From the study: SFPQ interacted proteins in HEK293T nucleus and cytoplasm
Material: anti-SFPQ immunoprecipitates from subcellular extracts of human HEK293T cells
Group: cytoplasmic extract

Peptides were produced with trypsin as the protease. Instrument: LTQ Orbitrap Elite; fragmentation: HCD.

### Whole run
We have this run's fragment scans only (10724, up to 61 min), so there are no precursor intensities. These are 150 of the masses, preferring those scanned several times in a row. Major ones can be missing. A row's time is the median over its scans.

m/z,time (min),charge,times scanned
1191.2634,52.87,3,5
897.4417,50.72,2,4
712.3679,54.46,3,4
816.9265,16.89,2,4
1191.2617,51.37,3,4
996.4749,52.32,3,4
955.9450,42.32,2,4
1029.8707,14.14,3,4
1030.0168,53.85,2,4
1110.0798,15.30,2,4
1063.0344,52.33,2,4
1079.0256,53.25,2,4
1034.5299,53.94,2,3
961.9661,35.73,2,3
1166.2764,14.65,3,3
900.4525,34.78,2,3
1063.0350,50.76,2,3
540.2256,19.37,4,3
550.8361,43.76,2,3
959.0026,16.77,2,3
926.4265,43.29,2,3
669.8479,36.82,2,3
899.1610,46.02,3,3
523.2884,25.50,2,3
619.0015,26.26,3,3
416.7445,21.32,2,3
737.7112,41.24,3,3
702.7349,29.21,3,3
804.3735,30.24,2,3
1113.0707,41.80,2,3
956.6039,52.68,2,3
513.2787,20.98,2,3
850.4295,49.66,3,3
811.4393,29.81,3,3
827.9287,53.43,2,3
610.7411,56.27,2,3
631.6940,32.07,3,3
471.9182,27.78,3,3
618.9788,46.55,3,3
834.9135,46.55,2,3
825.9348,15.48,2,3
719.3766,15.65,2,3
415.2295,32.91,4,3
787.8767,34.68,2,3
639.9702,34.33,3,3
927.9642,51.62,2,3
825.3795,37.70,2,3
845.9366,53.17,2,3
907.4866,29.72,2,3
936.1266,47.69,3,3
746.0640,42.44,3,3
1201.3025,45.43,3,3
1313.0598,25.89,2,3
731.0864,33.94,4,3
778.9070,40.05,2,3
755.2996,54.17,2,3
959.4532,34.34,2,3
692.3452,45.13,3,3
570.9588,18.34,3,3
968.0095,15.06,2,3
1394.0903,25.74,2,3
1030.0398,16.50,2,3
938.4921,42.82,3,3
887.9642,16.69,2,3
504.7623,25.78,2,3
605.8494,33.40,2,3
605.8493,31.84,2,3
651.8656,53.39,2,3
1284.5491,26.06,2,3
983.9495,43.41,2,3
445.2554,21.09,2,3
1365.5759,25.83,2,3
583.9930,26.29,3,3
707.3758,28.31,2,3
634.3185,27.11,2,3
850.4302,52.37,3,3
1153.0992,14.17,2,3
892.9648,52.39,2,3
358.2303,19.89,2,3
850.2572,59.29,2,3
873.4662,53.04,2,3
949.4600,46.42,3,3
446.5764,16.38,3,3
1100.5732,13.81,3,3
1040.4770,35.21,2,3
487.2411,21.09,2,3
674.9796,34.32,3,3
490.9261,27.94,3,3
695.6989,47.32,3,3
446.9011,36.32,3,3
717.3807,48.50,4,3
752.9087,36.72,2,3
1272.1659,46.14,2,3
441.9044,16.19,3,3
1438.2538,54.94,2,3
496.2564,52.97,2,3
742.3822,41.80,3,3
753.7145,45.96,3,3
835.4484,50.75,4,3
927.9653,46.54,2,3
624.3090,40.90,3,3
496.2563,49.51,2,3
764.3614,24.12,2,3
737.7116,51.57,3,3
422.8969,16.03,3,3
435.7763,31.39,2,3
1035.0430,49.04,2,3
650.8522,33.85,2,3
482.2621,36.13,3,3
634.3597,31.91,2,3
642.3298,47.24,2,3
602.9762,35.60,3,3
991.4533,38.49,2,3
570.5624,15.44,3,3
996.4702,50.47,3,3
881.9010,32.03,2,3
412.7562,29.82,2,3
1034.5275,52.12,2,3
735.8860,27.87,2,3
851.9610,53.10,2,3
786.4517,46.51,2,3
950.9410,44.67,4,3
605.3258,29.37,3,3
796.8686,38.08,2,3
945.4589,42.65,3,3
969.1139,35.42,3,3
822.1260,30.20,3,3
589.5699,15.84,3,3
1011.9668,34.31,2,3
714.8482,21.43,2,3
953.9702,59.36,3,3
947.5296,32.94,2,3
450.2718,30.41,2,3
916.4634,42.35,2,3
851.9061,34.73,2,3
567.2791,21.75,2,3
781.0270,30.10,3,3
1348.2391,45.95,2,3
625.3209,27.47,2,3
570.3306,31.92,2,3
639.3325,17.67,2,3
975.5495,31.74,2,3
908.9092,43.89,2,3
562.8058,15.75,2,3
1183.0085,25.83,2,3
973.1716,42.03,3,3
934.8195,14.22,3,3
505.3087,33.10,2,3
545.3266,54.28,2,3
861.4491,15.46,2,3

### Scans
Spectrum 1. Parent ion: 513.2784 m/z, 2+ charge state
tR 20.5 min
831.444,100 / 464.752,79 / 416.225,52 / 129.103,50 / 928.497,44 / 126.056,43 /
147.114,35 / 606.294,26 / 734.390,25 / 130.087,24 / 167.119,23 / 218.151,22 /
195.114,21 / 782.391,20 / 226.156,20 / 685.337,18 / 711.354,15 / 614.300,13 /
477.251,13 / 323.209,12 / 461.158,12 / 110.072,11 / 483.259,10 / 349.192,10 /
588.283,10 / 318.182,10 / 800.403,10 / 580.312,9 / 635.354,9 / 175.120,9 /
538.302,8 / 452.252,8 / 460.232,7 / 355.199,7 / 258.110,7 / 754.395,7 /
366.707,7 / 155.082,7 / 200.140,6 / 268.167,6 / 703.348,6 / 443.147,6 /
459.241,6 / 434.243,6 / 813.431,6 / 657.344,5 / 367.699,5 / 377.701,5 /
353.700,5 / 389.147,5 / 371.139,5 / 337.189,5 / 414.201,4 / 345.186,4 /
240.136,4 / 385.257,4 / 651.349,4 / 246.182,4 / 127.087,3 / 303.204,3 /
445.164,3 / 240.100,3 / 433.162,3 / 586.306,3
Rank 1: PPPKEQMAK
Est. probability: 99%
Assigned peaks:
831.444,100 "y7+" / 464.752,79 "y8++" / 416.225,52 "y7++" / 129.103,50 "y1-H2O+" / 928.497,44 "y8+" / 126.056,43 "unassigned" /
147.114,35 "y1+" / 606.294,26 "y5+" / 734.390,25 "y6+" / 130.087,24 "y1-NH3+" / 167.119,23 "a2+" / 218.151,22 "y2+" /
195.114,21 "b2+" / 782.391,20 "unassigned" / 226.156,20 "internal PK" / 685.337,18 "internal PKEQMA" / 711.354,15 "internal PPKEQM" / 614.300,13 "internal PKEQM" /
477.251,13 "y4+" / 323.209,12 "internal PPK" / 461.158,12 "unassigned" / 110.072,11 "unassigned" / 483.259,10 "internal PKEQ" / 349.192,10 "y3+" /
588.283,10 "y5-H2O+" / 318.182,10 "unassigned" / 800.403,10 "unassigned" / 580.312,9 "internal PPKEQ" / 635.354,9 "unassigned" / 175.120,9 "unassigned" /
538.302,8 "unassigned" / 452.252,8 "internal PPKE" / 460.232,7 "unassigned" / 355.199,7 "internal PKE" / 258.110,7 "internal EQ" / 754.395,7 "unassigned" /
366.707,7 "unassigned" / 155.082,7 "unassigned" / 200.140,6 "y2-H2O+" / 268.167,6 "unassigned" / 703.348,6 "unassigned" / 443.147,6 "unassigned" /
459.241,6 "y4-H2O+" / 434.243,6 "unassigned" / 813.431,6 "y7-H2O+" / 657.344,5 "unassigned" / 367.699,5 "y6++" / 377.701,5 "unassigned" /
353.700,5 "unassigned" / 389.147,5 "unassigned" / 371.139,5 "unassigned" / 337.189,5 "internal PKE-H2O" / 414.201,4 "unassigned" / 345.186,4 "unassigned" /
240.136,4 "unassigned" / 385.257,4 "unassigned" / 651.349,4 "unassigned" / 246.182,4 "unassigned" / 127.087,3 "unassigned" / 303.204,3 "unassigned" /
445.164,3 "unassigned" / 240.100,3 "internal EQ-H2O" / 433.162,3 "unassigned" / 586.306,3 "unassigned"

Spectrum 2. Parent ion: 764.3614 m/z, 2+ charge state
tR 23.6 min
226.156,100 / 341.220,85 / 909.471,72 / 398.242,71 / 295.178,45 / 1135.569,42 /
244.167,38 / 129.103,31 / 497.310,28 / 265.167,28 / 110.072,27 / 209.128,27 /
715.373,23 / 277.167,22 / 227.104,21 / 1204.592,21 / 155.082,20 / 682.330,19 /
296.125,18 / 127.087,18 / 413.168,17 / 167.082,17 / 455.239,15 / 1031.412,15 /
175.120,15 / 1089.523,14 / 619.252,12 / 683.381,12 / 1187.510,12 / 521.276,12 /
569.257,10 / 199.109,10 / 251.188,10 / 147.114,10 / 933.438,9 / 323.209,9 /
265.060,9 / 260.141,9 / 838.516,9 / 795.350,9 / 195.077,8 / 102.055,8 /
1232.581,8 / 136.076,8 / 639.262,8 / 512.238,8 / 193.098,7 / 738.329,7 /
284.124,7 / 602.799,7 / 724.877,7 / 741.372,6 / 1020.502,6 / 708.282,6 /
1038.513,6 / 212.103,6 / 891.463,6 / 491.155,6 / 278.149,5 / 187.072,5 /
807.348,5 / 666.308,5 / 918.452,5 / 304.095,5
Rank 1: KPS[Phospho]PEPEGEVGPPK
Est. probability: 98%
Source protein: Interferon regulatory factor 2-binding protein 2 (IRF2BP2, Q7Z5L9)
Assigned peaks:
226.156,100 "b2+" / 341.220,85 "y3+" / 909.471,72 "y9+" / 398.242,71 "y4+" / 295.178,45 "b3-H3PO4+" / 1135.569,42 "y11+" /
244.167,38 "y2+" / 129.103,31 "y1-H2O+" / 497.310,28 "y5+" / 265.167,28 "unassigned" / 110.072,27 "unassigned" / 209.128,27 "b2-NH3+" /
715.373,23 "p-H3PO4++" / 277.167,22 "unassigned" / 227.104,21 "internal PE" / 1204.592,21 "y12-H3PO4+" / 155.082,20 "internal GP" / 682.330,19 "unassigned" /
296.125,18 "unassigned" / 127.087,18 "internal GP-CO" / 413.168,17 "internal EPEG" / 167.082,17 "unassigned" / 455.239,15 "y9++" / 1031.412,15 "b9+" /
175.120,15 "unassigned" / 1089.523,14 "b11-H3PO4+" / 619.252,12 "b5+" / 683.381,12 "y7+" / 1187.510,12 "b11+" / 521.276,12 "b5-H3PO4+" /
569.257,10 "internal PEGEVG" / 199.109,10 "internal PE-CO" / 251.188,10 "unassigned" / 147.114,10 "y1+" / 933.438,9 "b9-H3PO4+" / 323.209,9 "y3-H2O+" /
265.060,9 "internal PS[Phospho]" / 260.141,9 "unassigned" / 838.516,9 "unassigned" / 795.350,9 "unassigned" / 195.077,8 "unassigned" / 102.055,8 "immonium E" /
1232.581,8 "unassigned" / 136.076,8 "unassigned" / 639.262,8 "internal PEPEGE" / 512.238,8 "internal PEGEV" / 193.098,7 "unassigned" / 738.329,7 "unassigned" /
284.124,7 "internal PEG" / 602.799,7 "y12-H3PO4++" / 724.877,7 "unassigned" / 741.372,6 "unassigned" / 1020.502,6 "y10-H2O+" / 708.282,6 "unassigned" /
1038.513,6 "y10+" / 212.103,6 "unassigned" / 891.463,6 "y9-H2O+" / 491.155,6 "internal PS[Phospho]PE" / 278.149,5 "unassigned" / 187.072,5 "internal EG" /
807.348,5 "unassigned" / 666.308,5 "unassigned" / 918.452,5 "unassigned" / 304.095,5 "unassigned"

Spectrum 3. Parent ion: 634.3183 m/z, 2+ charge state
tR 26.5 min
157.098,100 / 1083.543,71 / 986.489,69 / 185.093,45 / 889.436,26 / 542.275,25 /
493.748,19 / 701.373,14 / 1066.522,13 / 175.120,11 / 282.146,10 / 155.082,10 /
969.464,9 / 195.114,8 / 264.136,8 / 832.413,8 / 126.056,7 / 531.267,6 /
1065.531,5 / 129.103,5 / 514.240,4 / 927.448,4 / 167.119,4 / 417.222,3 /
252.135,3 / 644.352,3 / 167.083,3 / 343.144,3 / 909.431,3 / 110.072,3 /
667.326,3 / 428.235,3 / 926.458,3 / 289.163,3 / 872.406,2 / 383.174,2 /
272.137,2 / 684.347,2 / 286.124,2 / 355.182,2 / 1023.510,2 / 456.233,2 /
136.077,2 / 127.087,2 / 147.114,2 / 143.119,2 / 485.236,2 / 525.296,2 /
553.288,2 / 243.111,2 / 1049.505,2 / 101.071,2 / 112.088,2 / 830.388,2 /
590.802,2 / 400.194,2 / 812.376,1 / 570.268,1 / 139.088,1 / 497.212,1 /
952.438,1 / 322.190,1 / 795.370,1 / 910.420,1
Rank 1: SPPPGMGLNQNR
Est. probability: 99%
Source protein: Splicing factor, proline- and glutamine-rich (SFPQ, P23246)
Assigned peaks:
157.098,100 "a2+" / 1083.543,71 "y10+" / 986.489,69 "y9+" / 185.093,45 "b2+" / 889.436,26 "y8+" / 542.275,25 "y10++" /
493.748,19 "y9++" / 701.373,14 "y6+" / 1066.522,13 "y10-NH3+" / 175.120,11 "y1+" / 282.146,10 "b3+" / 155.082,10 "internal PG" /
969.464,9 "y9-NH3+" / 195.114,8 "internal PP" / 264.136,8 "b3-H2O+" / 832.413,8 "y7+" / 126.056,7 "unassigned" / 531.267,6 "y4+" /
1065.531,5 "unassigned" / 129.103,5 "unassigned" / 514.240,4 "y4-NH3+" / 927.448,4 "unassigned" / 167.119,4 "internal PP-CO" / 417.222,3 "y3+" /
252.135,3 "internal PPG" / 644.352,3 "y5+" / 167.083,3 "b2-H2O+" / 343.144,3 "internal PGMG" / 909.431,3 "unassigned" / 110.072,3 "unassigned" /
667.326,3 "unassigned" / 428.235,3 "unassigned" / 926.458,3 "unassigned" / 289.163,3 "y2+" / 872.406,2 "y8-NH3+" / 383.174,2 "internal PPGM" /
272.137,2 "y2-NH3+" / 684.347,2 "y6-NH3+" / 286.124,2 "internal PGM" / 355.182,2 "unassigned" / 1023.510,2 "unassigned" / 456.233,2 "internal PGMGL" /
136.077,2 "unassigned" / 127.087,2 "internal PG-CO" / 147.114,2 "unassigned" / 143.119,2 "unassigned" / 485.236,2 "y9-NH3++" / 525.296,2 "unassigned" /
553.288,2 "unassigned" / 243.111,2 "internal NQ" / 1049.505,2 "unassigned" / 101.071,2 "immonium Q" / 112.088,2 "immonium R-NH3" / 830.388,2 "unassigned" /
590.802,2 "y11++" / 400.194,2 "y3-NH3+" / 812.376,1 "unassigned" / 570.268,1 "unassigned" / 139.088,1 "unassigned" / 497.212,1 "unassigned" /
952.438,1 "unassigned" / 322.190,1 "unassigned" / 795.370,1 "unassigned" / 910.420,1 "unassigned"

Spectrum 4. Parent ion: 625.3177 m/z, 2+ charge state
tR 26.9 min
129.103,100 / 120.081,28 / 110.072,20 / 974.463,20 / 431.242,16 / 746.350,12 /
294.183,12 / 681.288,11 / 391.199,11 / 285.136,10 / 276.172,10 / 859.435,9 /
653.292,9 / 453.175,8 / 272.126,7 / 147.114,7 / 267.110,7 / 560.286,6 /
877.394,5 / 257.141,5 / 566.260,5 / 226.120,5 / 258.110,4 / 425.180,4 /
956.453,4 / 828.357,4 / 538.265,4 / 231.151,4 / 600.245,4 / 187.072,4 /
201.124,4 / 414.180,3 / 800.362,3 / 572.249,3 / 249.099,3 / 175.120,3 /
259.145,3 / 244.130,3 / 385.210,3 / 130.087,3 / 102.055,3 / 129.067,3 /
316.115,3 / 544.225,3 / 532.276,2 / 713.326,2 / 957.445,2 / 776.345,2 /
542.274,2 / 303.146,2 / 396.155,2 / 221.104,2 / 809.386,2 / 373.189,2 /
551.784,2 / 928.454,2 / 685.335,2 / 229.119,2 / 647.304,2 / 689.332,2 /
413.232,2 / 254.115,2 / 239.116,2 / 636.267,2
Rank 1: FKDLGEEHFK
Est. probability: 99%
Source protein: Albumin (ALB, P02769, Bos taurus), a common contaminant
Assigned peaks:
129.103,100 "y1-H2O+" / 120.081,28 "immonium F" / 110.072,20 "immonium H" / 974.463,20 "y8+" / 431.242,16 "y3+" / 746.350,12 "y6+" /
294.183,12 "y2+" / 681.288,11 "unassigned" / 391.199,11 "b3+" / 285.136,10 "unassigned" / 276.172,10 "b2+" / 859.435,9 "y7+" /
653.292,9 "unassigned" / 453.175,8 "internal GEEH" / 272.126,7 "unassigned" / 147.114,7 "y1+" / 267.110,7 "unassigned" / 560.286,6 "y4+" /
877.394,5 "unassigned" / 257.141,5 "unassigned" / 566.260,5 "unassigned" / 226.120,5 "unassigned" / 258.110,4 "unassigned" / 425.180,4 "unassigned" /
956.453,4 "b8+" / 828.357,4 "unassigned" / 538.265,4 "unassigned" / 231.151,4 "unassigned" / 600.245,4 "unassigned" / 187.072,4 "unassigned" /
201.124,4 "unassigned" / 414.180,3 "internal EHF" / 800.362,3 "unassigned" / 572.249,3 "unassigned" / 249.099,3 "unassigned" / 175.120,3 "unassigned" /
259.145,3 "b2-NH3+" / 244.130,3 "unassigned" / 385.210,3 "unassigned" / 130.087,3 "y1-NH3+" / 102.055,3 "immonium E" / 129.067,3 "unassigned" /
316.115,3 "internal GEE" / 544.225,3 "unassigned" / 532.276,2 "unassigned" / 713.326,2 "unassigned" / 957.445,2 "y8-NH3+" / 776.345,2 "unassigned" /
542.274,2 "y4-H2O+" / 303.146,2 "unassigned" / 396.155,2 "internal EEH" / 221.104,2 "unassigned" / 809.386,2 "unassigned" / 373.189,2 "b3-H2O+" /
551.784,2 "y9++" / 928.454,2 "a8+" / 685.335,2 "unassigned" / 229.119,2 "unassigned" / 647.304,2 "unassigned" / 689.332,2 "y5+" /
413.232,2 "y3-H2O+" / 254.115,2 "unassigned" / 239.116,2 "unassigned" / 636.267,2 "unassigned"

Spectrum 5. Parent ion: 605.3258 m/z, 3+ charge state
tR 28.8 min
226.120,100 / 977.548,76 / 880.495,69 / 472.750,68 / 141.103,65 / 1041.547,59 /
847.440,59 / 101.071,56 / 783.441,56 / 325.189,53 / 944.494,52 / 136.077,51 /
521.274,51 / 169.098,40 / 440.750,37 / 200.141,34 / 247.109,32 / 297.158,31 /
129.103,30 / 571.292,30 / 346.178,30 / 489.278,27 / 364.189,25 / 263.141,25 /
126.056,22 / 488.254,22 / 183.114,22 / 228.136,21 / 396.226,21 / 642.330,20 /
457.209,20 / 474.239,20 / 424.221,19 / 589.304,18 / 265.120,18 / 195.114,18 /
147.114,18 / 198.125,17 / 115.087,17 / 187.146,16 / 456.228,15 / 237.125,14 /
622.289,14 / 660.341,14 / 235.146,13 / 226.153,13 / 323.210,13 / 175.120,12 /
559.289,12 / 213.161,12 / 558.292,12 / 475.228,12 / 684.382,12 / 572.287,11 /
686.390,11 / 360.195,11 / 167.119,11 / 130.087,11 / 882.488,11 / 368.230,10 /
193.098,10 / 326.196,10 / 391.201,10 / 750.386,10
Rank 1: APQVYTIPPPKEQM[Oxidation]AK
Est. probability: 99%
Assigned peaks:
226.120,100 "unassigned" / 977.548,76 "y9-CH4SO+" / 880.495,69 "y8-CH4SO+" / 472.750,68 "y8++" / 141.103,65 "a2+" / 1041.547,59 "y9+" /
847.440,59 "y7+" / 101.071,56 "immonium Q" / 783.441,56 "y7-CH4SO+" / 325.189,53 "internal PQV" / 944.494,52 "y8+" / 136.077,51 "immonium Y" /
521.274,51 "y9++" / 169.098,40 "b2+" / 440.750,37 "y8-CH4SO++" / 200.141,34 "y2-H2O+" / 247.109,32 "unassigned" / 297.158,31 "b3+" /
129.103,30 "y1-H2O+" / 571.292,30 "unassigned" / 346.178,30 "internal VYT-H2O" / 489.278,27 "y9-CH4SO++" / 364.189,25 "internal VYT" / 263.141,25 "unassigned" /
126.056,22 "unassigned" / 488.254,22 "internal PQVY" / 183.114,22 "unassigned" / 228.136,21 "unassigned" / 396.226,21 "b4+" / 642.330,20 "b6-H2O+" /
457.209,20 "unassigned" / 474.239,20 "unassigned" / 424.221,19 "y7++" / 589.304,18 "internal PQVYT" / 265.120,18 "unassigned" / 195.114,18 "unassigned" /
147.114,18 "y1+" / 198.125,17 "unassigned" / 115.087,17 "unassigned" / 187.146,16 "unassigned" / 456.228,15 "unassigned" / 237.125,14 "unassigned" /
622.289,14 "y5+" / 660.341,14 "b6+" / 235.146,13 "unassigned" / 226.153,13 "unassigned" / 323.210,13 "internal PPK" / 175.120,12 "unassigned" /
559.289,12 "b5+" / 213.161,12 "unassigned" / 558.292,12 "y5-CH4SO+" / 475.228,12 "unassigned" / 684.382,12 "unassigned" / 572.287,11 "unassigned" /
686.390,11 "y6-CH4SO+" / 360.195,11 "unassigned" / 167.119,11 "unassigned" / 130.087,11 "y1-NH3+" / 882.488,11 "unassigned" / 368.230,10 "a4+" /
193.098,10 "unassigned" / 326.196,10 "unassigned" / 391.201,10 "internal QVY" / 750.386,10 "y6+"

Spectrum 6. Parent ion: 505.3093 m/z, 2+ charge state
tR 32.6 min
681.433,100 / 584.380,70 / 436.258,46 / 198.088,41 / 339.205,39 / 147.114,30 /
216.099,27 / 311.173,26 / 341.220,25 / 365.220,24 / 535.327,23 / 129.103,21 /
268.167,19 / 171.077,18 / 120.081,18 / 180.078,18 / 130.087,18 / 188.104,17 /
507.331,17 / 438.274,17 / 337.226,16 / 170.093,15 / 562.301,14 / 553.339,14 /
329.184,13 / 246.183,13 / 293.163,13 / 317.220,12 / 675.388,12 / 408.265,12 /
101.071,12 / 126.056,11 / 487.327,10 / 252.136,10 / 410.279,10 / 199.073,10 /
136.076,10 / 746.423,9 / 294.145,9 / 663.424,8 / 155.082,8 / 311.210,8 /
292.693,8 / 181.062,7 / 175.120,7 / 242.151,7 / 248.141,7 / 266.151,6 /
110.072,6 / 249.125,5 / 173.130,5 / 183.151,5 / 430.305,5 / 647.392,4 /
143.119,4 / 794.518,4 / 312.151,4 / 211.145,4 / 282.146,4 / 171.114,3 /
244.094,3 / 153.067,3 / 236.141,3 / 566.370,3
Rank 1: QSLPPGLAVK
Est. probability: 99%
Source protein: Large ribosomal subunit protein eL38 (RPL38, P63173)
Assigned peaks:
681.433,100 "y7+" / 584.380,70 "y6+" / 436.258,46 "internal PPGLA" / 198.088,41 "b2-H2O+" / 339.205,39 "internal PGLA" / 147.114,30 "y1+" /
216.099,27 "b2+" / 311.173,26 "b3-H2O+" / 341.220,25 "y7++" / 365.220,24 "internal LPPG" / 535.327,23 "internal PPGLAV" / 129.103,21 "y1-H2O+" /
268.167,19 "internal PGL" / 171.077,18 "unassigned" / 120.081,18 "unassigned" / 180.078,18 "unassigned" / 130.087,18 "y1-NH3+" / 188.104,17 "a2+" /
507.331,17 "unassigned" / 438.274,17 "internal PGLAV" / 337.226,16 "unassigned" / 170.093,15 "unassigned" / 562.301,14 "b6-H2O+" / 553.339,14 "unassigned" /
329.184,13 "b3+" / 246.183,13 "y2+" / 293.163,13 "unassigned" / 317.220,12 "y3+" / 675.388,12 "b7-H2O+" / 408.265,12 "unassigned" /
101.071,12 "a1+" / 126.056,11 "unassigned" / 487.327,10 "y5+" / 252.136,10 "internal PPG" / 410.279,10 "unassigned" / 199.073,10 "b2-NH3+" /
136.076,10 "unassigned" / 746.423,9 "b8-H2O+" / 294.145,9 "unassigned" / 663.424,8 "unassigned" / 155.082,8 "internal PG" / 311.210,8 "unassigned" /
292.693,8 "y6++" / 181.062,7 "unassigned" / 175.120,7 "unassigned" / 242.151,7 "internal GLA" / 248.141,7 "unassigned" / 266.151,6 "unassigned" /
110.072,6 "unassigned" / 249.125,5 "unassigned" / 173.130,5 "unassigned" / 183.151,5 "internal LP-CO" / 430.305,5 "y4+" / 647.392,4 "unassigned" /
143.119,4 "internal GL-CO" / 794.518,4 "y8+" / 312.151,4 "unassigned" / 211.145,4 "internal LP" / 282.146,4 "unassigned" / 171.114,3 "internal GL" /
244.094,3 "unassigned" / 153.067,3 "unassigned" / 236.141,3 "unassigned" / 566.370,3 "unassigned"

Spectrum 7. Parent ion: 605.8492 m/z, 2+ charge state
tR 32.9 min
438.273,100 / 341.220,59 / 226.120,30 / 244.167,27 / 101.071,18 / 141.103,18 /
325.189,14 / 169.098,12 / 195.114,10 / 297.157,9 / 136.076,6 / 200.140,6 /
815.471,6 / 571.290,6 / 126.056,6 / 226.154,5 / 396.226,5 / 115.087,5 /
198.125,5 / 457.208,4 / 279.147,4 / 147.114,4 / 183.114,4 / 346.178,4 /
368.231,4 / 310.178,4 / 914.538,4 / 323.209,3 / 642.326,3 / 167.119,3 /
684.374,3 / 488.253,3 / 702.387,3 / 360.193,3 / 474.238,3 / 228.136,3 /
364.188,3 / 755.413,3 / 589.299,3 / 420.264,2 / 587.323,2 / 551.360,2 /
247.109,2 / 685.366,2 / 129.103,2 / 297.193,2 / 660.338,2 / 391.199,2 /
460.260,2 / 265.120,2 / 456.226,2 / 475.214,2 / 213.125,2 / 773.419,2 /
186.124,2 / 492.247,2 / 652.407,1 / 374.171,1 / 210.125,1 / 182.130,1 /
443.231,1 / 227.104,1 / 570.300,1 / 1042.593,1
Against scan 5, the neutral mass is about 603.27 Da lighter. Shared peaks include that scan's b2+, b3+, b4+, b6+ and y1+. Shifted by that mass: scan 5's y7+ to 244.167 (y2+ here), y8+ to 341.220 (y3+ here), y9+ to 438.273 (y4+ here).
Rank 1: APQVYTIPPPK
Est. probability: 99%
Assigned peaks:
438.273,100 "y4+" / 341.220,59 "y3+" / 226.120,30 "internal PQ" / 244.167,27 "y2+" / 101.071,18 "immonium Q" / 141.103,18 "a2+" /
325.189,14 "internal PQV" / 169.098,12 "b2+" / 195.114,10 "internal PP" / 297.157,9 "b3+" / 136.076,6 "immonium Y" / 200.140,6 "internal QV-CO" /
815.471,6 "y7+" / 571.290,6 "unassigned" / 126.056,6 "unassigned" / 226.154,5 "unassigned" / 396.226,5 "b4+" / 115.087,5 "unassigned" /
198.125,5 "internal PQ-CO" / 457.208,4 "unassigned" / 279.147,4 "b3-H2O+" / 147.114,4 "y1+" / 183.114,4 "unassigned" / 346.178,4 "internal VYT-H2O" /
368.231,4 "a4+" / 310.178,4 "unassigned" / 914.538,4 "y8+" / 323.209,3 "y3-H2O+" / 642.326,3 "b6-H2O+" / 167.119,3 "internal PP-CO" /
684.374,3 "unassigned" / 488.253,3 "internal PQVY" / 702.387,3 "internal PQVYTI" / 360.193,3 "unassigned" / 474.238,3 "unassigned" / 228.136,3 "internal QV" /
364.188,3 "internal VYT" / 755.413,3 "b7-H2O+" / 589.299,3 "internal PQVYT" / 420.264,2 "y4-H2O+" / 587.323,2 "unassigned" / 551.360,2 "y5+" /
247.109,2 "internal YT-H2O" / 685.366,2 "unassigned" / 129.103,2 "y1-H2O+" / 297.193,2 "unassigned" / 660.338,2 "b6+" / 391.199,2 "internal QVY" /
460.260,2 "unassigned" / 265.120,2 "internal YT" / 456.226,2 "unassigned" / 475.214,2 "unassigned" / 213.125,2 "unassigned" / 773.419,2 "b7+" /
186.124,2 "unassigned" / 492.247,2 "internal QVYT" / 652.407,1 "y6+" / 374.171,1 "unassigned" / 210.125,1 "unassigned" / 182.130,1 "unassigned" /
443.231,1 "unassigned" / 227.104,1 "unassigned" / 570.300,1 "unassigned" / 1042.593,1 "y9+"

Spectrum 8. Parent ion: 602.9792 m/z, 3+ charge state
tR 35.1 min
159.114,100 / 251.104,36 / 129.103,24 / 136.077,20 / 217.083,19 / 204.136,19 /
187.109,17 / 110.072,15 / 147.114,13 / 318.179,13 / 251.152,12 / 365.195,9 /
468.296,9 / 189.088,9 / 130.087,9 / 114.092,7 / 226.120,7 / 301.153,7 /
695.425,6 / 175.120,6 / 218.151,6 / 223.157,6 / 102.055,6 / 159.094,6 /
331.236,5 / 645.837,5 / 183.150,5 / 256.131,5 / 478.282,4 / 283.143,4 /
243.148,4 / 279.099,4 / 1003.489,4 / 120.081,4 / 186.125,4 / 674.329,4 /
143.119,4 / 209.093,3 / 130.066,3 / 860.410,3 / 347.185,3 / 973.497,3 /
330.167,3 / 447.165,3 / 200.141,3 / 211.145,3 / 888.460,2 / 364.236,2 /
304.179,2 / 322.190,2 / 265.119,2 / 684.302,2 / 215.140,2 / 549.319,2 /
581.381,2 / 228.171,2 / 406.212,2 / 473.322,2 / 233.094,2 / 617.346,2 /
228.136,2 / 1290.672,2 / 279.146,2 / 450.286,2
Rank 1: DYNKYEEGINIHLAK
Est. probability: 90%
Source protein: Cleavage stimulation factor subunit 3 (CSTF3, Q12996)
Assigned peaks:
159.114,100 "unassigned" / 251.104,36 "a2+" / 129.103,24 "y1-H2O+" / 136.077,20 "immonium Y" / 217.083,19 "unassigned" / 204.136,19 "unassigned" /
187.109,17 "unassigned" / 110.072,15 "immonium H" / 147.114,13 "y1+" / 318.179,13 "unassigned" / 251.152,12 "unassigned" / 365.195,9 "internal NIH" /
468.296,9 "y4+" / 189.088,9 "unassigned" / 130.087,9 "y1-NH3+" / 114.092,7 "unassigned" / 226.120,7 "unassigned" / 301.153,7 "unassigned" /
695.425,6 "y6+" / 175.120,6 "unassigned" / 218.151,6 "y2+" / 223.157,6 "unassigned" / 102.055,6 "immonium E" / 159.094,6 "unassigned" /
331.236,5 "y3+" / 645.837,5 "unassigned" / 183.150,5 "unassigned" / 256.131,5 "unassigned" / 478.282,4 "internal INIH" / 283.143,4 "unassigned" /
243.148,4 "unassigned" / 279.099,4 "b2+" / 1003.489,4 "unassigned" / 120.081,4 "unassigned" / 186.125,4 "unassigned" / 674.329,4 "unassigned" /
143.119,4 "unassigned" / 209.093,3 "unassigned" / 130.066,3 "unassigned" / 860.410,3 "unassigned" / 347.185,3 "unassigned" / 973.497,3 "unassigned" /
330.167,3 "unassigned" / 447.165,3 "unassigned" / 200.141,3 "y2-H2O+" / 211.145,3 "unassigned" / 888.460,2 "unassigned" / 364.236,2 "internal IHL" /
304.179,2 "unassigned" / 322.190,2 "internal HLA" / 265.119,2 "unassigned" / 684.302,2 "b5+" / 215.140,2 "unassigned" / 549.319,2 "unassigned" /
581.381,2 "y5+" / 228.171,2 "unassigned" / 406.212,2 "internal YNK" / 473.322,2 "unassigned" / 233.094,2 "unassigned" / 617.346,2 "unassigned" /
228.136,2 "unassigned" / 1290.672,2 "unassigned" / 279.146,2 "unassigned" / 450.286,2 "y4-H2O+"

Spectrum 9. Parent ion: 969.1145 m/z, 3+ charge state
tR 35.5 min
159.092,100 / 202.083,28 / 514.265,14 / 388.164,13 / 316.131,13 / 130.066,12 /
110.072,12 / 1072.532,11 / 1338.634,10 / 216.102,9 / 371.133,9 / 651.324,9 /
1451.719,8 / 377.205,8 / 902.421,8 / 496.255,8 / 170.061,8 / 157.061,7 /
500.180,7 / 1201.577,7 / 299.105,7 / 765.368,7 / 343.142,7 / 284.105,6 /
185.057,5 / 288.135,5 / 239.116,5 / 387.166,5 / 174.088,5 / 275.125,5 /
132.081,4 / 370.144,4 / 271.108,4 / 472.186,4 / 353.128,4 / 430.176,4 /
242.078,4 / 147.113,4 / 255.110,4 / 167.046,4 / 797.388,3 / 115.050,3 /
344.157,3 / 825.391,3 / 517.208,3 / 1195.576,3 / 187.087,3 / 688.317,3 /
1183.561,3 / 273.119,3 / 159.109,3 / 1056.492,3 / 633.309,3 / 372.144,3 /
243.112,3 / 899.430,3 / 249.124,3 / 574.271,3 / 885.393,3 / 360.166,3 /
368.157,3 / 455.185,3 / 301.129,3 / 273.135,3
Rank 1: SNWEAGNTFTC[Carbamidomethyl]SVLHEGLHNHHTEK
Est. probability: 99%
Assigned peaks:
159.092,100 "immonium W" / 202.083,28 "b2+" / 514.265,14 "y4+" / 388.164,13 "b3+" / 316.131,13 "internal WE" / 130.066,12 "unassigned" /
110.072,12 "immonium H" / 1072.532,11 "y9+" / 1338.634,10 "y11+" / 216.102,9 "unassigned" / 371.133,9 "b3-NH3+" / 651.324,9 "y5+" /
1451.719,8 "y12+" / 377.205,8 "y3+" / 902.421,8 "y7+" / 496.255,8 "y4-H2O+" / 170.061,8 "unassigned" / 157.061,7 "unassigned" /
500.180,7 "b4-NH3+" / 1201.577,7 "y10+" / 299.105,7 "unassigned" / 765.368,7 "y6+" / 343.142,7 "unassigned" / 284.105,6 "unassigned" /
185.057,5 "b2-NH3+" / 288.135,5 "internal WE-CO" / 239.116,5 "internal HT" / 387.166,5 "internal WEA" / 174.088,5 "a2+" / 275.125,5 "internal HH" /
132.081,4 "unassigned" / 370.144,4 "unassigned" / 271.108,4 "unassigned" / 472.186,4 "unassigned" / 353.128,4 "unassigned" / 430.176,4 "internal NWE" /
242.078,4 "unassigned" / 147.113,4 "y1+" / 255.110,4 "internal GNT-H2O" / 167.046,4 "unassigned" / 797.388,3 "unassigned" / 115.050,3 "unassigned" /
344.157,3 "internal AGNT" / 825.391,3 "unassigned" / 517.208,3 "b4+" / 1195.576,3 "unassigned" / 187.087,3 "unassigned" / 688.317,3 "unassigned" /
1183.561,3 "y10-H2O+" / 273.119,3 "internal GNT" / 159.109,3 "unassigned" / 1056.492,3 "unassigned" / 633.309,3 "y5-H2O+" / 372.144,3 "unassigned" /
243.112,3 "internal AGN" / 899.430,3 "y15++" / 249.124,3 "y4-NH3++" / 574.271,3 "unassigned" / 885.393,3 "y7-NH3+" / 360.166,3 "a3+" /
368.157,3 "internal HTE" / 455.185,3 "unassigned" / 301.129,3 "internal NW" / 273.135,3 "internal NW-CO"

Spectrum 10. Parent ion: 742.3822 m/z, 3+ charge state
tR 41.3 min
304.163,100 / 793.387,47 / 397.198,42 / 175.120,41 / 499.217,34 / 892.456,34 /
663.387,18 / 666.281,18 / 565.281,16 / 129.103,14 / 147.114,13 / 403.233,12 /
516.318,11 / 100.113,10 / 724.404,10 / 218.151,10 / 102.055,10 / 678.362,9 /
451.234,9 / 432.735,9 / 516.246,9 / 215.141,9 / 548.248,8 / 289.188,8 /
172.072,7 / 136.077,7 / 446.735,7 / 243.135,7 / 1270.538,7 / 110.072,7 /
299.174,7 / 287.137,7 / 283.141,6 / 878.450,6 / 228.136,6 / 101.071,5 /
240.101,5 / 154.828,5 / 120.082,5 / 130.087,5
Rank 1: LGEHNIEVLEGNEQFINAAK
Est. probability: 90%
Source protein: Serine protease 1 (PRSS1, P07477) (or a close relative)
Assigned peaks:
304.163,100 "unassigned" / 793.387,47 "b7+" / 397.198,42 "b7++" / 175.120,41 "unassigned" / 499.217,34 "unassigned" / 892.456,34 "b8+" /
663.387,18 "y6+" / 666.281,18 "unassigned" / 565.281,16 "unassigned" / 129.103,14 "y1-H2O+" / 147.114,13 "y1+" / 403.233,12 "y4+" /
516.318,11 "y5+" / 100.113,10 "unassigned" / 724.404,10 "unassigned" / 218.151,10 "y2+" / 102.055,10 "immonium E" / 678.362,9 "unassigned" /
451.234,9 "unassigned" / 432.735,9 "unassigned" / 516.246,9 "unassigned" / 215.141,9 "unassigned" / 548.248,8 "unassigned" / 289.188,8 "y3+" /
172.072,7 "unassigned" / 136.077,7 "unassigned" / 446.735,7 "b8++" / 243.135,7 "unassigned" / 1270.538,7 "unassigned" / 110.072,7 "immonium H" /
299.174,7 "internal INA" / 287.137,7 "unassigned" / 283.141,6 "unassigned" / 878.450,6 "unassigned" / 228.136,6 "unassigned" / 101.071,5 "immonium Q" /
240.101,5 "unassigned" / 154.828,5 "unassigned" / 120.082,5 "immonium F" / 130.087,5 "y1-NH3+"

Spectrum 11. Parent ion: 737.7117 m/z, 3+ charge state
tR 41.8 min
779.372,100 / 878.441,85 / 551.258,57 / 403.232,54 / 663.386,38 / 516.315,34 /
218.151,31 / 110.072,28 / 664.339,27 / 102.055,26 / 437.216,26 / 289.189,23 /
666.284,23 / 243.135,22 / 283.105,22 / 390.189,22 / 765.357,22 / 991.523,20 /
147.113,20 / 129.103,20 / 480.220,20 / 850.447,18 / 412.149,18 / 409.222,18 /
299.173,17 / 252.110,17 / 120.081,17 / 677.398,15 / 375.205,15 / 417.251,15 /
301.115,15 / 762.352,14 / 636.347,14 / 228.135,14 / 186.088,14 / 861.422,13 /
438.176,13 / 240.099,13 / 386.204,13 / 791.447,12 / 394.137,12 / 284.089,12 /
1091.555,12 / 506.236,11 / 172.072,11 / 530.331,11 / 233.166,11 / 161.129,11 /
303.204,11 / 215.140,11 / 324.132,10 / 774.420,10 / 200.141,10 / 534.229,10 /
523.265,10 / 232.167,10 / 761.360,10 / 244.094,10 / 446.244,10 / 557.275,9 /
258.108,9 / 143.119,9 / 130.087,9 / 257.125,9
Rank 1: LGEHNIDVLEGNEQFINAAK
Est. probability: 99%
Source protein: Trypsin (P00761, Sus scrofa), a common contaminant
Assigned peaks:
779.372,100 "b7+" / 878.441,85 "b8+" / 551.258,57 "b5+" / 403.232,54 "y4+" / 663.386,38 "y6+" / 516.315,34 "y5+" /
218.151,31 "y2+" / 110.072,28 "immonium H" / 664.339,27 "b6+" / 102.055,26 "immonium E" / 437.216,26 "b4+" / 289.189,23 "y3+" /
666.284,23 "unassigned" / 243.135,22 "internal LE" / 283.105,22 "internal EGN-H2O" / 390.189,22 "b7++" / 765.357,22 "unassigned" / 991.523,20 "b9+" /
147.113,20 "y1+" / 129.103,20 "y1-H2O+" / 480.220,20 "internal HNID" / 850.447,18 "a8+" / 412.149,18 "unassigned" / 409.222,18 "a4+" /
299.173,17 "internal INA" / 252.110,17 "internal HN" / 120.081,17 "immonium F" / 677.398,15 "unassigned" / 375.205,15 "internal FIN" / 417.251,15 "unassigned" /
301.115,15 "internal EGN" / 762.352,14 "b7-NH3+" / 636.347,14 "a6+" / 228.135,14 "internal NI" / 186.088,14 "internal NA" / 861.422,13 "b8-NH3+" /
438.176,13 "internal GEHN" / 240.099,13 "internal EQ-H2O" / 386.204,13 "y4-NH3+" / 791.447,12 "y7+" / 394.137,12 "unassigned" / 284.089,12 "unassigned" /
1091.555,12 "y10+" / 506.236,11 "unassigned" / 172.072,11 "internal GN" / 530.331,11 "unassigned" / 233.166,11 "unassigned" / 161.129,11 "unassigned" /
303.204,11 "unassigned" / 215.140,11 "internal LE-CO" / 324.132,10 "internal GEH" / 774.420,10 "y7-NH3+" / 200.141,10 "y2-H2O+" / 534.229,10 "b5-NH3+" /
523.265,10 "a5+" / 232.167,10 "unassigned" / 761.360,10 "b7-H2O+" / 244.094,10 "internal NE" / 446.244,10 "internal FINA" / 557.275,9 "unassigned" /
258.108,9 "internal EQ" / 143.119,9 "a2+" / 130.087,9 "y1-NH3+" / 257.125,9 "internal NAA"

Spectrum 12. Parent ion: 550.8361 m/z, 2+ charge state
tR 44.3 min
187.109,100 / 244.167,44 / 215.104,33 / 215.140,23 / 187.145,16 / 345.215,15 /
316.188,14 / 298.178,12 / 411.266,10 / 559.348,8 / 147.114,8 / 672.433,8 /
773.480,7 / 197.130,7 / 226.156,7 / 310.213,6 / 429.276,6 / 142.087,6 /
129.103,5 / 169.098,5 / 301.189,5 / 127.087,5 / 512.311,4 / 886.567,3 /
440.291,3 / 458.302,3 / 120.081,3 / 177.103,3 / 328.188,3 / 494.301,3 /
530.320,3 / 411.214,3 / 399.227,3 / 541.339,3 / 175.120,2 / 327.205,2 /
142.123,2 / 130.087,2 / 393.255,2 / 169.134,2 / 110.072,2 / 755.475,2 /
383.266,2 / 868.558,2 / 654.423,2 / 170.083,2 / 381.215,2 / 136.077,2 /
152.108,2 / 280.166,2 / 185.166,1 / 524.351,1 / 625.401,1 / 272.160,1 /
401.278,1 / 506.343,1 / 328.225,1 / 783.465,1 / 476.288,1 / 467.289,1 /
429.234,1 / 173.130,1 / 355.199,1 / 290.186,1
Rank 1: DVLTITLTPK
Est. probability: 99%
Assigned peaks:
187.109,100 "a2+" / 244.167,44 "y2+" / 215.104,33 "b2+" / 215.140,23 "internal LT" / 187.145,16 "internal LT-CO" / 345.215,15 "y3+" /
316.188,14 "internal TIT" / 298.178,12 "internal TIT-H2O" / 411.266,10 "unassigned" / 559.348,8 "y5+" / 147.114,8 "y1+" / 672.433,8 "y6+" /
773.480,7 "y7+" / 197.130,7 "internal LT-H2O" / 226.156,7 "y2-H2O+" / 310.213,6 "internal LTI-H2O" / 429.276,6 "internal LTIT" / 142.087,6 "unassigned" /
129.103,5 "y1-H2O+" / 169.098,5 "unassigned" / 301.189,5 "unassigned" / 127.087,5 "unassigned" / 512.311,4 "unassigned" / 886.567,3 "y8+" /
440.291,3 "y4-H2O+" / 458.302,3 "y4+" / 120.081,3 "unassigned" / 177.103,3 "unassigned" / 328.188,3 "b3+" / 494.301,3 "unassigned" /
530.320,3 "unassigned" / 411.214,3 "unassigned" / 399.227,3 "unassigned" / 541.339,3 "y5-H2O+" / 175.120,2 "unassigned" / 327.205,2 "y3-H2O+" /
142.123,2 "unassigned" / 130.087,2 "y1-NH3+" / 393.255,2 "unassigned" / 169.134,2 "unassigned" / 110.072,2 "unassigned" / 755.475,2 "y7-H2O+" /
383.266,2 "unassigned" / 868.558,2 "y8-H2O+" / 654.423,2 "y6-H2O+" / 170.083,2 "unassigned" / 381.215,2 "unassigned" / 136.077,2 "unassigned" /
152.108,2 "unassigned" / 280.166,2 "unassigned" / 185.166,1 "unassigned" / 524.351,1 "unassigned" / 625.401,1 "unassigned" / 272.160,1 "unassigned" /
401.278,1 "unassigned" / 506.343,1 "unassigned" / 328.225,1 "internal LTI" / 783.465,1 "unassigned" / 476.288,1 "unassigned" / 467.289,1 "unassigned" /
429.234,1 "b4+" / 173.130,1 "unassigned" / 355.199,1 "unassigned" / 290.186,1 "unassigned"

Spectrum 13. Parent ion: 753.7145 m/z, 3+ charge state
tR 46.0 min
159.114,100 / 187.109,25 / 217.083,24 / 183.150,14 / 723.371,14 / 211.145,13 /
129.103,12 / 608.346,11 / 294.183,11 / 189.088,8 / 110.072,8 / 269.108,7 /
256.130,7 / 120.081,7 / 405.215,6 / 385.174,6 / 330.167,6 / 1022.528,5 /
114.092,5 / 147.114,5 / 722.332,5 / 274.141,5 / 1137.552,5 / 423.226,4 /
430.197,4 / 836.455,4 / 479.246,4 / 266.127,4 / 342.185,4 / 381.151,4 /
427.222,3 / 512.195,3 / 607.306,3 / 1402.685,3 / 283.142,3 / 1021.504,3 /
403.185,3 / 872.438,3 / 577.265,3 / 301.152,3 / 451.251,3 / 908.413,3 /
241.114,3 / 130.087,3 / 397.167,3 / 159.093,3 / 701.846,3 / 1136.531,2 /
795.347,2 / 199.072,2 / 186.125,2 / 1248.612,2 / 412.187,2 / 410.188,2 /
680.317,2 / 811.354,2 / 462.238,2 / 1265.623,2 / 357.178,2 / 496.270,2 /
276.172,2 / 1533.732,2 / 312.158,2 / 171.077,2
Rank 1: SVSELPIMHQDWLN[Deamidated]GKEFK
Est. probability: 99%
Assigned peaks:
159.114,100 "a2+" / 187.109,25 "b2+" / 217.083,24 "internal SE" / 183.150,14 "internal LP-CO" / 723.371,14 "y6+" / 211.145,13 "internal LP" /
129.103,12 "y1-H2O+" / 608.346,11 "y5+" / 294.183,11 "y2+" / 189.088,8 "internal SE-CO" / 110.072,8 "immonium H" / 269.108,7 "internal MH" /
256.130,7 "b3-H2O+" / 120.081,7 "immonium F" / 405.215,6 "y3-H2O+" / 385.174,6 "b4-H2O+" / 330.167,6 "internal SEL" / 1022.528,5 "y8+" /
114.092,5 "unassigned" / 147.114,5 "y1+" / 722.332,5 "internal PIMHQD" / 274.141,5 "b3+" / 1137.552,5 "unassigned" / 423.226,4 "y3+" /
430.197,4 "internal N[Deamidated]GKE" / 836.455,4 "y7+" / 479.246,4 "internal PIMH" / 266.127,4 "internal HQ" / 342.185,4 "internal PIM" / 381.151,4 "internal HQD" /
427.222,3 "internal SELP" / 512.195,3 "internal MHQD" / 607.306,3 "internal PIMHQ" / 1402.685,3 "y11+" / 283.142,3 "unassigned" / 1021.504,3 "unassigned" /
403.185,3 "b4+" / 872.438,3 "y14++" / 577.265,3 "unassigned" / 301.152,3 "internal N[Deamidated]GK" / 451.251,3 "unassigned" / 908.413,3 "unassigned" /
241.114,3 "internal MH-CO" / 130.087,3 "y1-NH3+" / 397.167,3 "internal MHQ" / 159.093,3 "immonium W" / 701.846,3 "y11++" / 1136.531,2 "unassigned" /
795.347,2 "unassigned" / 199.072,2 "internal SE-H2O" / 186.125,2 "internal GK" / 1248.612,2 "unassigned" / 412.187,2 "unassigned" / 410.188,2 "unassigned" /
680.317,2 "unassigned" / 811.354,2 "unassigned" / 462.238,2 "internal GKEF" / 1265.623,2 "y10+" / 357.178,2 "unassigned" / 496.270,2 "unassigned" /
276.172,2 "y2-H2O+" / 1533.732,2 "y12+" / 312.158,2 "internal SEL-H2O" / 171.077,2 "unassigned"

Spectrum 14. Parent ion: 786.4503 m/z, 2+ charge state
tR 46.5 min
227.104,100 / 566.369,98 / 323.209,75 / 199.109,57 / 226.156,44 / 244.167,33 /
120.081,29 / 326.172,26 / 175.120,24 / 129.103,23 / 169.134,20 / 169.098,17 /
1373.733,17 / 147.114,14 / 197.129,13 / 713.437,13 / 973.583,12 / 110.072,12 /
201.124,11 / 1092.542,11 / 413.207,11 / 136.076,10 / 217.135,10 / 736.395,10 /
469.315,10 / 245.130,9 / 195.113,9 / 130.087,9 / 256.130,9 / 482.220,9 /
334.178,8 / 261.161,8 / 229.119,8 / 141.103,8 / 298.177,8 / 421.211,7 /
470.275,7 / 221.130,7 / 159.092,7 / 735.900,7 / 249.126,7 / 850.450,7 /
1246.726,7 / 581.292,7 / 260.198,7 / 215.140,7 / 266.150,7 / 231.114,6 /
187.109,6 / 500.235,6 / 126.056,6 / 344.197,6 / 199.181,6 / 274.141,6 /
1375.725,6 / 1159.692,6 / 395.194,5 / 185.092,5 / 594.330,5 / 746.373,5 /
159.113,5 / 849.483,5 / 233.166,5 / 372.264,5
Rank 1: PEVSSVFIFPPKPK
Est. probability: 99%
Assigned peaks:
227.104,100 "b2+" / 566.369,98 "y5+" / 323.209,75 "internal PPK" / 199.109,57 "a2+" / 226.156,44 "y2-H2O+" / 244.167,33 "y2+" /
120.081,29 "immonium F" / 326.172,26 "b3+" / 175.120,24 "unassigned" / 129.103,23 "y1-H2O+" / 169.134,20 "unassigned" / 169.098,17 "internal VS-H2O" /
1373.733,17 "unassigned" / 147.114,14 "y1+" / 197.129,13 "unassigned" / 713.437,13 "y6+" / 973.583,12 "y8+" / 110.072,12 "unassigned" /
201.124,11 "internal EV-CO" / 1092.542,11 "unassigned" / 413.207,11 "b4+" / 136.076,10 "unassigned" / 217.135,10 "internal FP-CO" / 736.395,10 "unassigned" /
469.315,10 "y4+" / 245.130,9 "internal FP" / 195.113,9 "internal PP" / 130.087,9 "y1-NH3+" / 256.130,9 "internal VSS-H2O" / 482.220,9 "unassigned" /
334.178,8 "internal SVF" / 261.161,8 "internal FI" / 229.119,8 "internal EV" / 141.103,8 "unassigned" / 298.177,8 "a3+" / 421.211,7 "internal SSVF" /
470.275,7 "internal FPPK" / 221.130,7 "unassigned" / 159.092,7 "unassigned" / 735.900,7 "unassigned" / 249.126,7 "unassigned" / 850.450,7 "unassigned" /
1246.726,7 "y11+" / 581.292,7 "b6-H2O+" / 260.198,7 "unassigned" / 215.140,7 "unassigned" / 266.150,7 "unassigned" / 231.114,6 "unassigned" /
187.109,6 "internal VS" / 500.235,6 "b5+" / 126.056,6 "unassigned" / 344.197,6 "unassigned" / 199.181,6 "unassigned" / 274.141,6 "internal VSS" /
1375.725,6 "unassigned" / 1159.692,6 "y10+" / 395.194,5 "b4-H2O+" / 185.092,5 "unassigned" / 594.330,5 "unassigned" / 746.373,5 "b7+" /
159.113,5 "internal VS-CO" / 849.483,5 "unassigned" / 233.166,5 "internal FI-CO" / 372.264,5 "y3+"

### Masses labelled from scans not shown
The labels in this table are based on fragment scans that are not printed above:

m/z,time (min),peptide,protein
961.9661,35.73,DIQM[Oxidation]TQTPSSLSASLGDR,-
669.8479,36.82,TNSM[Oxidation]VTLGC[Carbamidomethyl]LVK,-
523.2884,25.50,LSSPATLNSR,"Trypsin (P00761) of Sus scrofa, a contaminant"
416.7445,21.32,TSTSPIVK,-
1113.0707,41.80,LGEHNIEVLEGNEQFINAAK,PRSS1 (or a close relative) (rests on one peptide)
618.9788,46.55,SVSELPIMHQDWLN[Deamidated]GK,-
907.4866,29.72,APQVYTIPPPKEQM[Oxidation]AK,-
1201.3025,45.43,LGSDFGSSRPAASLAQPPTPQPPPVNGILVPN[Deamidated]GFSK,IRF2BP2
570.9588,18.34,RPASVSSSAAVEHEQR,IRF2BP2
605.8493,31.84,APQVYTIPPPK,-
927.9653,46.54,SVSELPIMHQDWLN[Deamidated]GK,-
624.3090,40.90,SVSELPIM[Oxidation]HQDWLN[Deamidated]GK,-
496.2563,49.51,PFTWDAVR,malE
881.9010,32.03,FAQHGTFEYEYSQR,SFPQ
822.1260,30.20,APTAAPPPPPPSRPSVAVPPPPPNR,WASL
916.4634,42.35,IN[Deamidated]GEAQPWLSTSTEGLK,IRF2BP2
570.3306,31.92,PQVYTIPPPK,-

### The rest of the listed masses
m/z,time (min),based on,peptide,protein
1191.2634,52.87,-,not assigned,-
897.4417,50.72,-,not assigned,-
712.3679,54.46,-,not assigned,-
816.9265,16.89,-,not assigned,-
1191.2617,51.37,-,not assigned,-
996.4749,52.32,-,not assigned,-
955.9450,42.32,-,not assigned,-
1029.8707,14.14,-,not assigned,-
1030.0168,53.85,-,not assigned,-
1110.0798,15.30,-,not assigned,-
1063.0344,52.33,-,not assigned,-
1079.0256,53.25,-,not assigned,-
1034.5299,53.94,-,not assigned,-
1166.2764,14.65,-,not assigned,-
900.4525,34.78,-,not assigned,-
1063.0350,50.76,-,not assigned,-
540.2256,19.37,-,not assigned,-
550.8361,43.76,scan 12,DVLTITLTPK,-
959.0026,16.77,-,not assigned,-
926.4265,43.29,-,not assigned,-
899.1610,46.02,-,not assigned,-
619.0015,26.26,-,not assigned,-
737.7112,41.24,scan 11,LGEHNIDVLEGNEQFINAAK,"Trypsin (P00761) of Sus scrofa, a contaminant"
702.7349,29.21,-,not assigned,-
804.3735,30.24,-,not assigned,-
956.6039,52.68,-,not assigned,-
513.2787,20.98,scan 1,PPPKEQMAK,-
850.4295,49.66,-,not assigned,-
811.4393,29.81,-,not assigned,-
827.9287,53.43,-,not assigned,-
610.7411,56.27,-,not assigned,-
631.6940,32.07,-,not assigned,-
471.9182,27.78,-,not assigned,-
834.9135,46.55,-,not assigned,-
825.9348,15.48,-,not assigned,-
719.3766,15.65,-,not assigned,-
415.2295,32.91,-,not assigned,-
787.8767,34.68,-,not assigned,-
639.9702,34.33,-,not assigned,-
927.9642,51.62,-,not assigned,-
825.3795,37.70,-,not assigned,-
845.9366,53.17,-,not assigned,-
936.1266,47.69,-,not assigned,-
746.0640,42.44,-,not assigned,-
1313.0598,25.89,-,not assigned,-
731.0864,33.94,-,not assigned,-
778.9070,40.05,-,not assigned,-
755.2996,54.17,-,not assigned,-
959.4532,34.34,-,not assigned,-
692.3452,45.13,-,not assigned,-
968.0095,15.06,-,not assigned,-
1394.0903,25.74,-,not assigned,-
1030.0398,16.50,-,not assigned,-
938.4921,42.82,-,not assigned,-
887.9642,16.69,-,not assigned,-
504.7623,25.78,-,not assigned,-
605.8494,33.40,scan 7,APQVYTIPPPK,-
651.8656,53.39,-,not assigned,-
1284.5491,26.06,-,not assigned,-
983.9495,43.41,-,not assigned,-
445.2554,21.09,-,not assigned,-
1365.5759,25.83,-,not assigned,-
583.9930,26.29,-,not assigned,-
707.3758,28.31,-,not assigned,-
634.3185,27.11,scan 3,SPPPGMGLNQNR,SFPQ
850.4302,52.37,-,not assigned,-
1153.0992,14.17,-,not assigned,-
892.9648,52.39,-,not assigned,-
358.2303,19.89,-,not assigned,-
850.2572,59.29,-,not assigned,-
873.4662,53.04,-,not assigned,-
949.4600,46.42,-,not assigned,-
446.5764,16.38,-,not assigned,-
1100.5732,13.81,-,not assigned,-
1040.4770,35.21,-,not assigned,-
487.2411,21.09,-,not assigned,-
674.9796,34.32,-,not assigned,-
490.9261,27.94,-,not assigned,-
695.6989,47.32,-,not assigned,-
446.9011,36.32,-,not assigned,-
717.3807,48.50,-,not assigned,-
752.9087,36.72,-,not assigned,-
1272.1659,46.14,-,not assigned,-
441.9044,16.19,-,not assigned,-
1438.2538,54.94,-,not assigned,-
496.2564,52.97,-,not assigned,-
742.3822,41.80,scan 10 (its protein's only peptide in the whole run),LGEHNIEVLEGNEQFINAAK,PRSS1 (or a close relative) (rests on one peptide)
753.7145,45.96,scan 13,SVSELPIMHQDWLN[Deamidated]GKEFK,-
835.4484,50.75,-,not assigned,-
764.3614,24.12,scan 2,KPS[Phospho]PEPEGEVGPPK,IRF2BP2
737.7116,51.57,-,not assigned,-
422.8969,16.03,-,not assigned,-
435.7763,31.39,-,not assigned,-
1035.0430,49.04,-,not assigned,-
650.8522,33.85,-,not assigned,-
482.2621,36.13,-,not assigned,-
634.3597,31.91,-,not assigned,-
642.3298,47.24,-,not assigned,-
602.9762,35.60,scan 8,DYNKYEEGINIHLAK,CSTF3
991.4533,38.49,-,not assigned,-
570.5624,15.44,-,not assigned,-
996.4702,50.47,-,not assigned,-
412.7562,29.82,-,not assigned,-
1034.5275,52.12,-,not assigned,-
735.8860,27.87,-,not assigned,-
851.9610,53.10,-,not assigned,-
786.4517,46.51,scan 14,PEVSSVFIFPPKPK,-
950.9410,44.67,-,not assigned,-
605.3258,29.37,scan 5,APQVYTIPPPKEQM[Oxidation]AK,-
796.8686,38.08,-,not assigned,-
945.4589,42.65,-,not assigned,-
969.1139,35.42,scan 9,SNWEAGNTFTC[Carbamidomethyl]SVLHEGLHNHHTEK,-
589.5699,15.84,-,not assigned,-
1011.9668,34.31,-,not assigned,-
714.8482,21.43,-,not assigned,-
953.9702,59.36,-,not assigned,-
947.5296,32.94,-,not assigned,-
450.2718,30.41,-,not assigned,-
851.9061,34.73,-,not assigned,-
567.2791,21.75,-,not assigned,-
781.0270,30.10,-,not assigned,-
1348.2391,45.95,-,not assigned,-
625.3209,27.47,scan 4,FKDLGEEHFK,"ALB of Bos taurus, a contaminant"
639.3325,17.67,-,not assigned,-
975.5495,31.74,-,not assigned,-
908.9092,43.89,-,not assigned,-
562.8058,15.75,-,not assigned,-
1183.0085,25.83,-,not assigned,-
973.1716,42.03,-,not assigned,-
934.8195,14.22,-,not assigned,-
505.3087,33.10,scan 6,QSLPPGLAVK,RPL38
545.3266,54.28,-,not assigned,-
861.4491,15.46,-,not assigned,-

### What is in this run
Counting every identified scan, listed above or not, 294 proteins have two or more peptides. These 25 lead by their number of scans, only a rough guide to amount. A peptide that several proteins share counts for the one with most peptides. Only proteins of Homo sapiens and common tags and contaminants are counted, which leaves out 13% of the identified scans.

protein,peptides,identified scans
"Splicing factor, proline- and glutamine-rich (SFPQ, P23246)",63,136
"Interferon regulatory factor 2-binding protein 2 (IRF2BP2, Q7Z5L9)",59,114
"Non-POU domain-containing octamer-binding protein (NONO, Q15233)",39,94
"Trypsin (P00761, Sus scrofa), a common contaminant",24,66
"Cleavage stimulation factor subunit 3 (CSTF3, Q12996)",41,61
"Albumin (ALB, P02769, Bos taurus), a common contaminant",40,55
"Ataxin-2 (ATXN2, Q99700)",31,52
"Polymerase delta-interacting protein 3 (POLDIP3, Q9BY77)",33,49
"Lysine-specific histone demethylase 1A (KDM1A, O60341)",33,46
"Protein PRRC2A (PRRC2A, P48634)",36,44
"Genetic suppressor element 1 (GSE1, Q14687)",35,40
"RNA-binding protein 33 (RBM33, Q96EV2)",28,40
"Keratin, type I cytoskeletal 10 (KRT10, P13645), a common contaminant",28,38
"Cleavage stimulation factor subunit 1 (CSTF1, Q05048)",20,37
"Ras GTPase-activating protein-binding protein 1 (G3BP1, Q13283)",17,37
"Microtubule-associated protein 4 (MAP4, P27816)",29,36
"Serine/threonine-protein kinase MARK2 (MARK2, Q7KZI7)",26,34
"Polyadenylate-binding protein 1 (PABPC1, P11940)",25,34
"Keratin, type II cytoskeletal 1 (KRT1, P04264), a common contaminant",25,34
"Protein PRRC2C (PRRC2C, Q9Y520)",29,33
"Keratin, type I cytoskeletal 9 (KRT9, P35527), a common contaminant",25,33
"THO complex subunit 4 (ALYREF, Q86V81)",16,33
"Nuclear pore complex protein Nup153 (NUP153, P49790)",25,31
"SR-related and CTD-associated factor 4 (SCAF4, O95104)",15,28
"Keratin, type II cytoskeletal 2 epidermal (KRT2, P35908), a common contaminant",23,26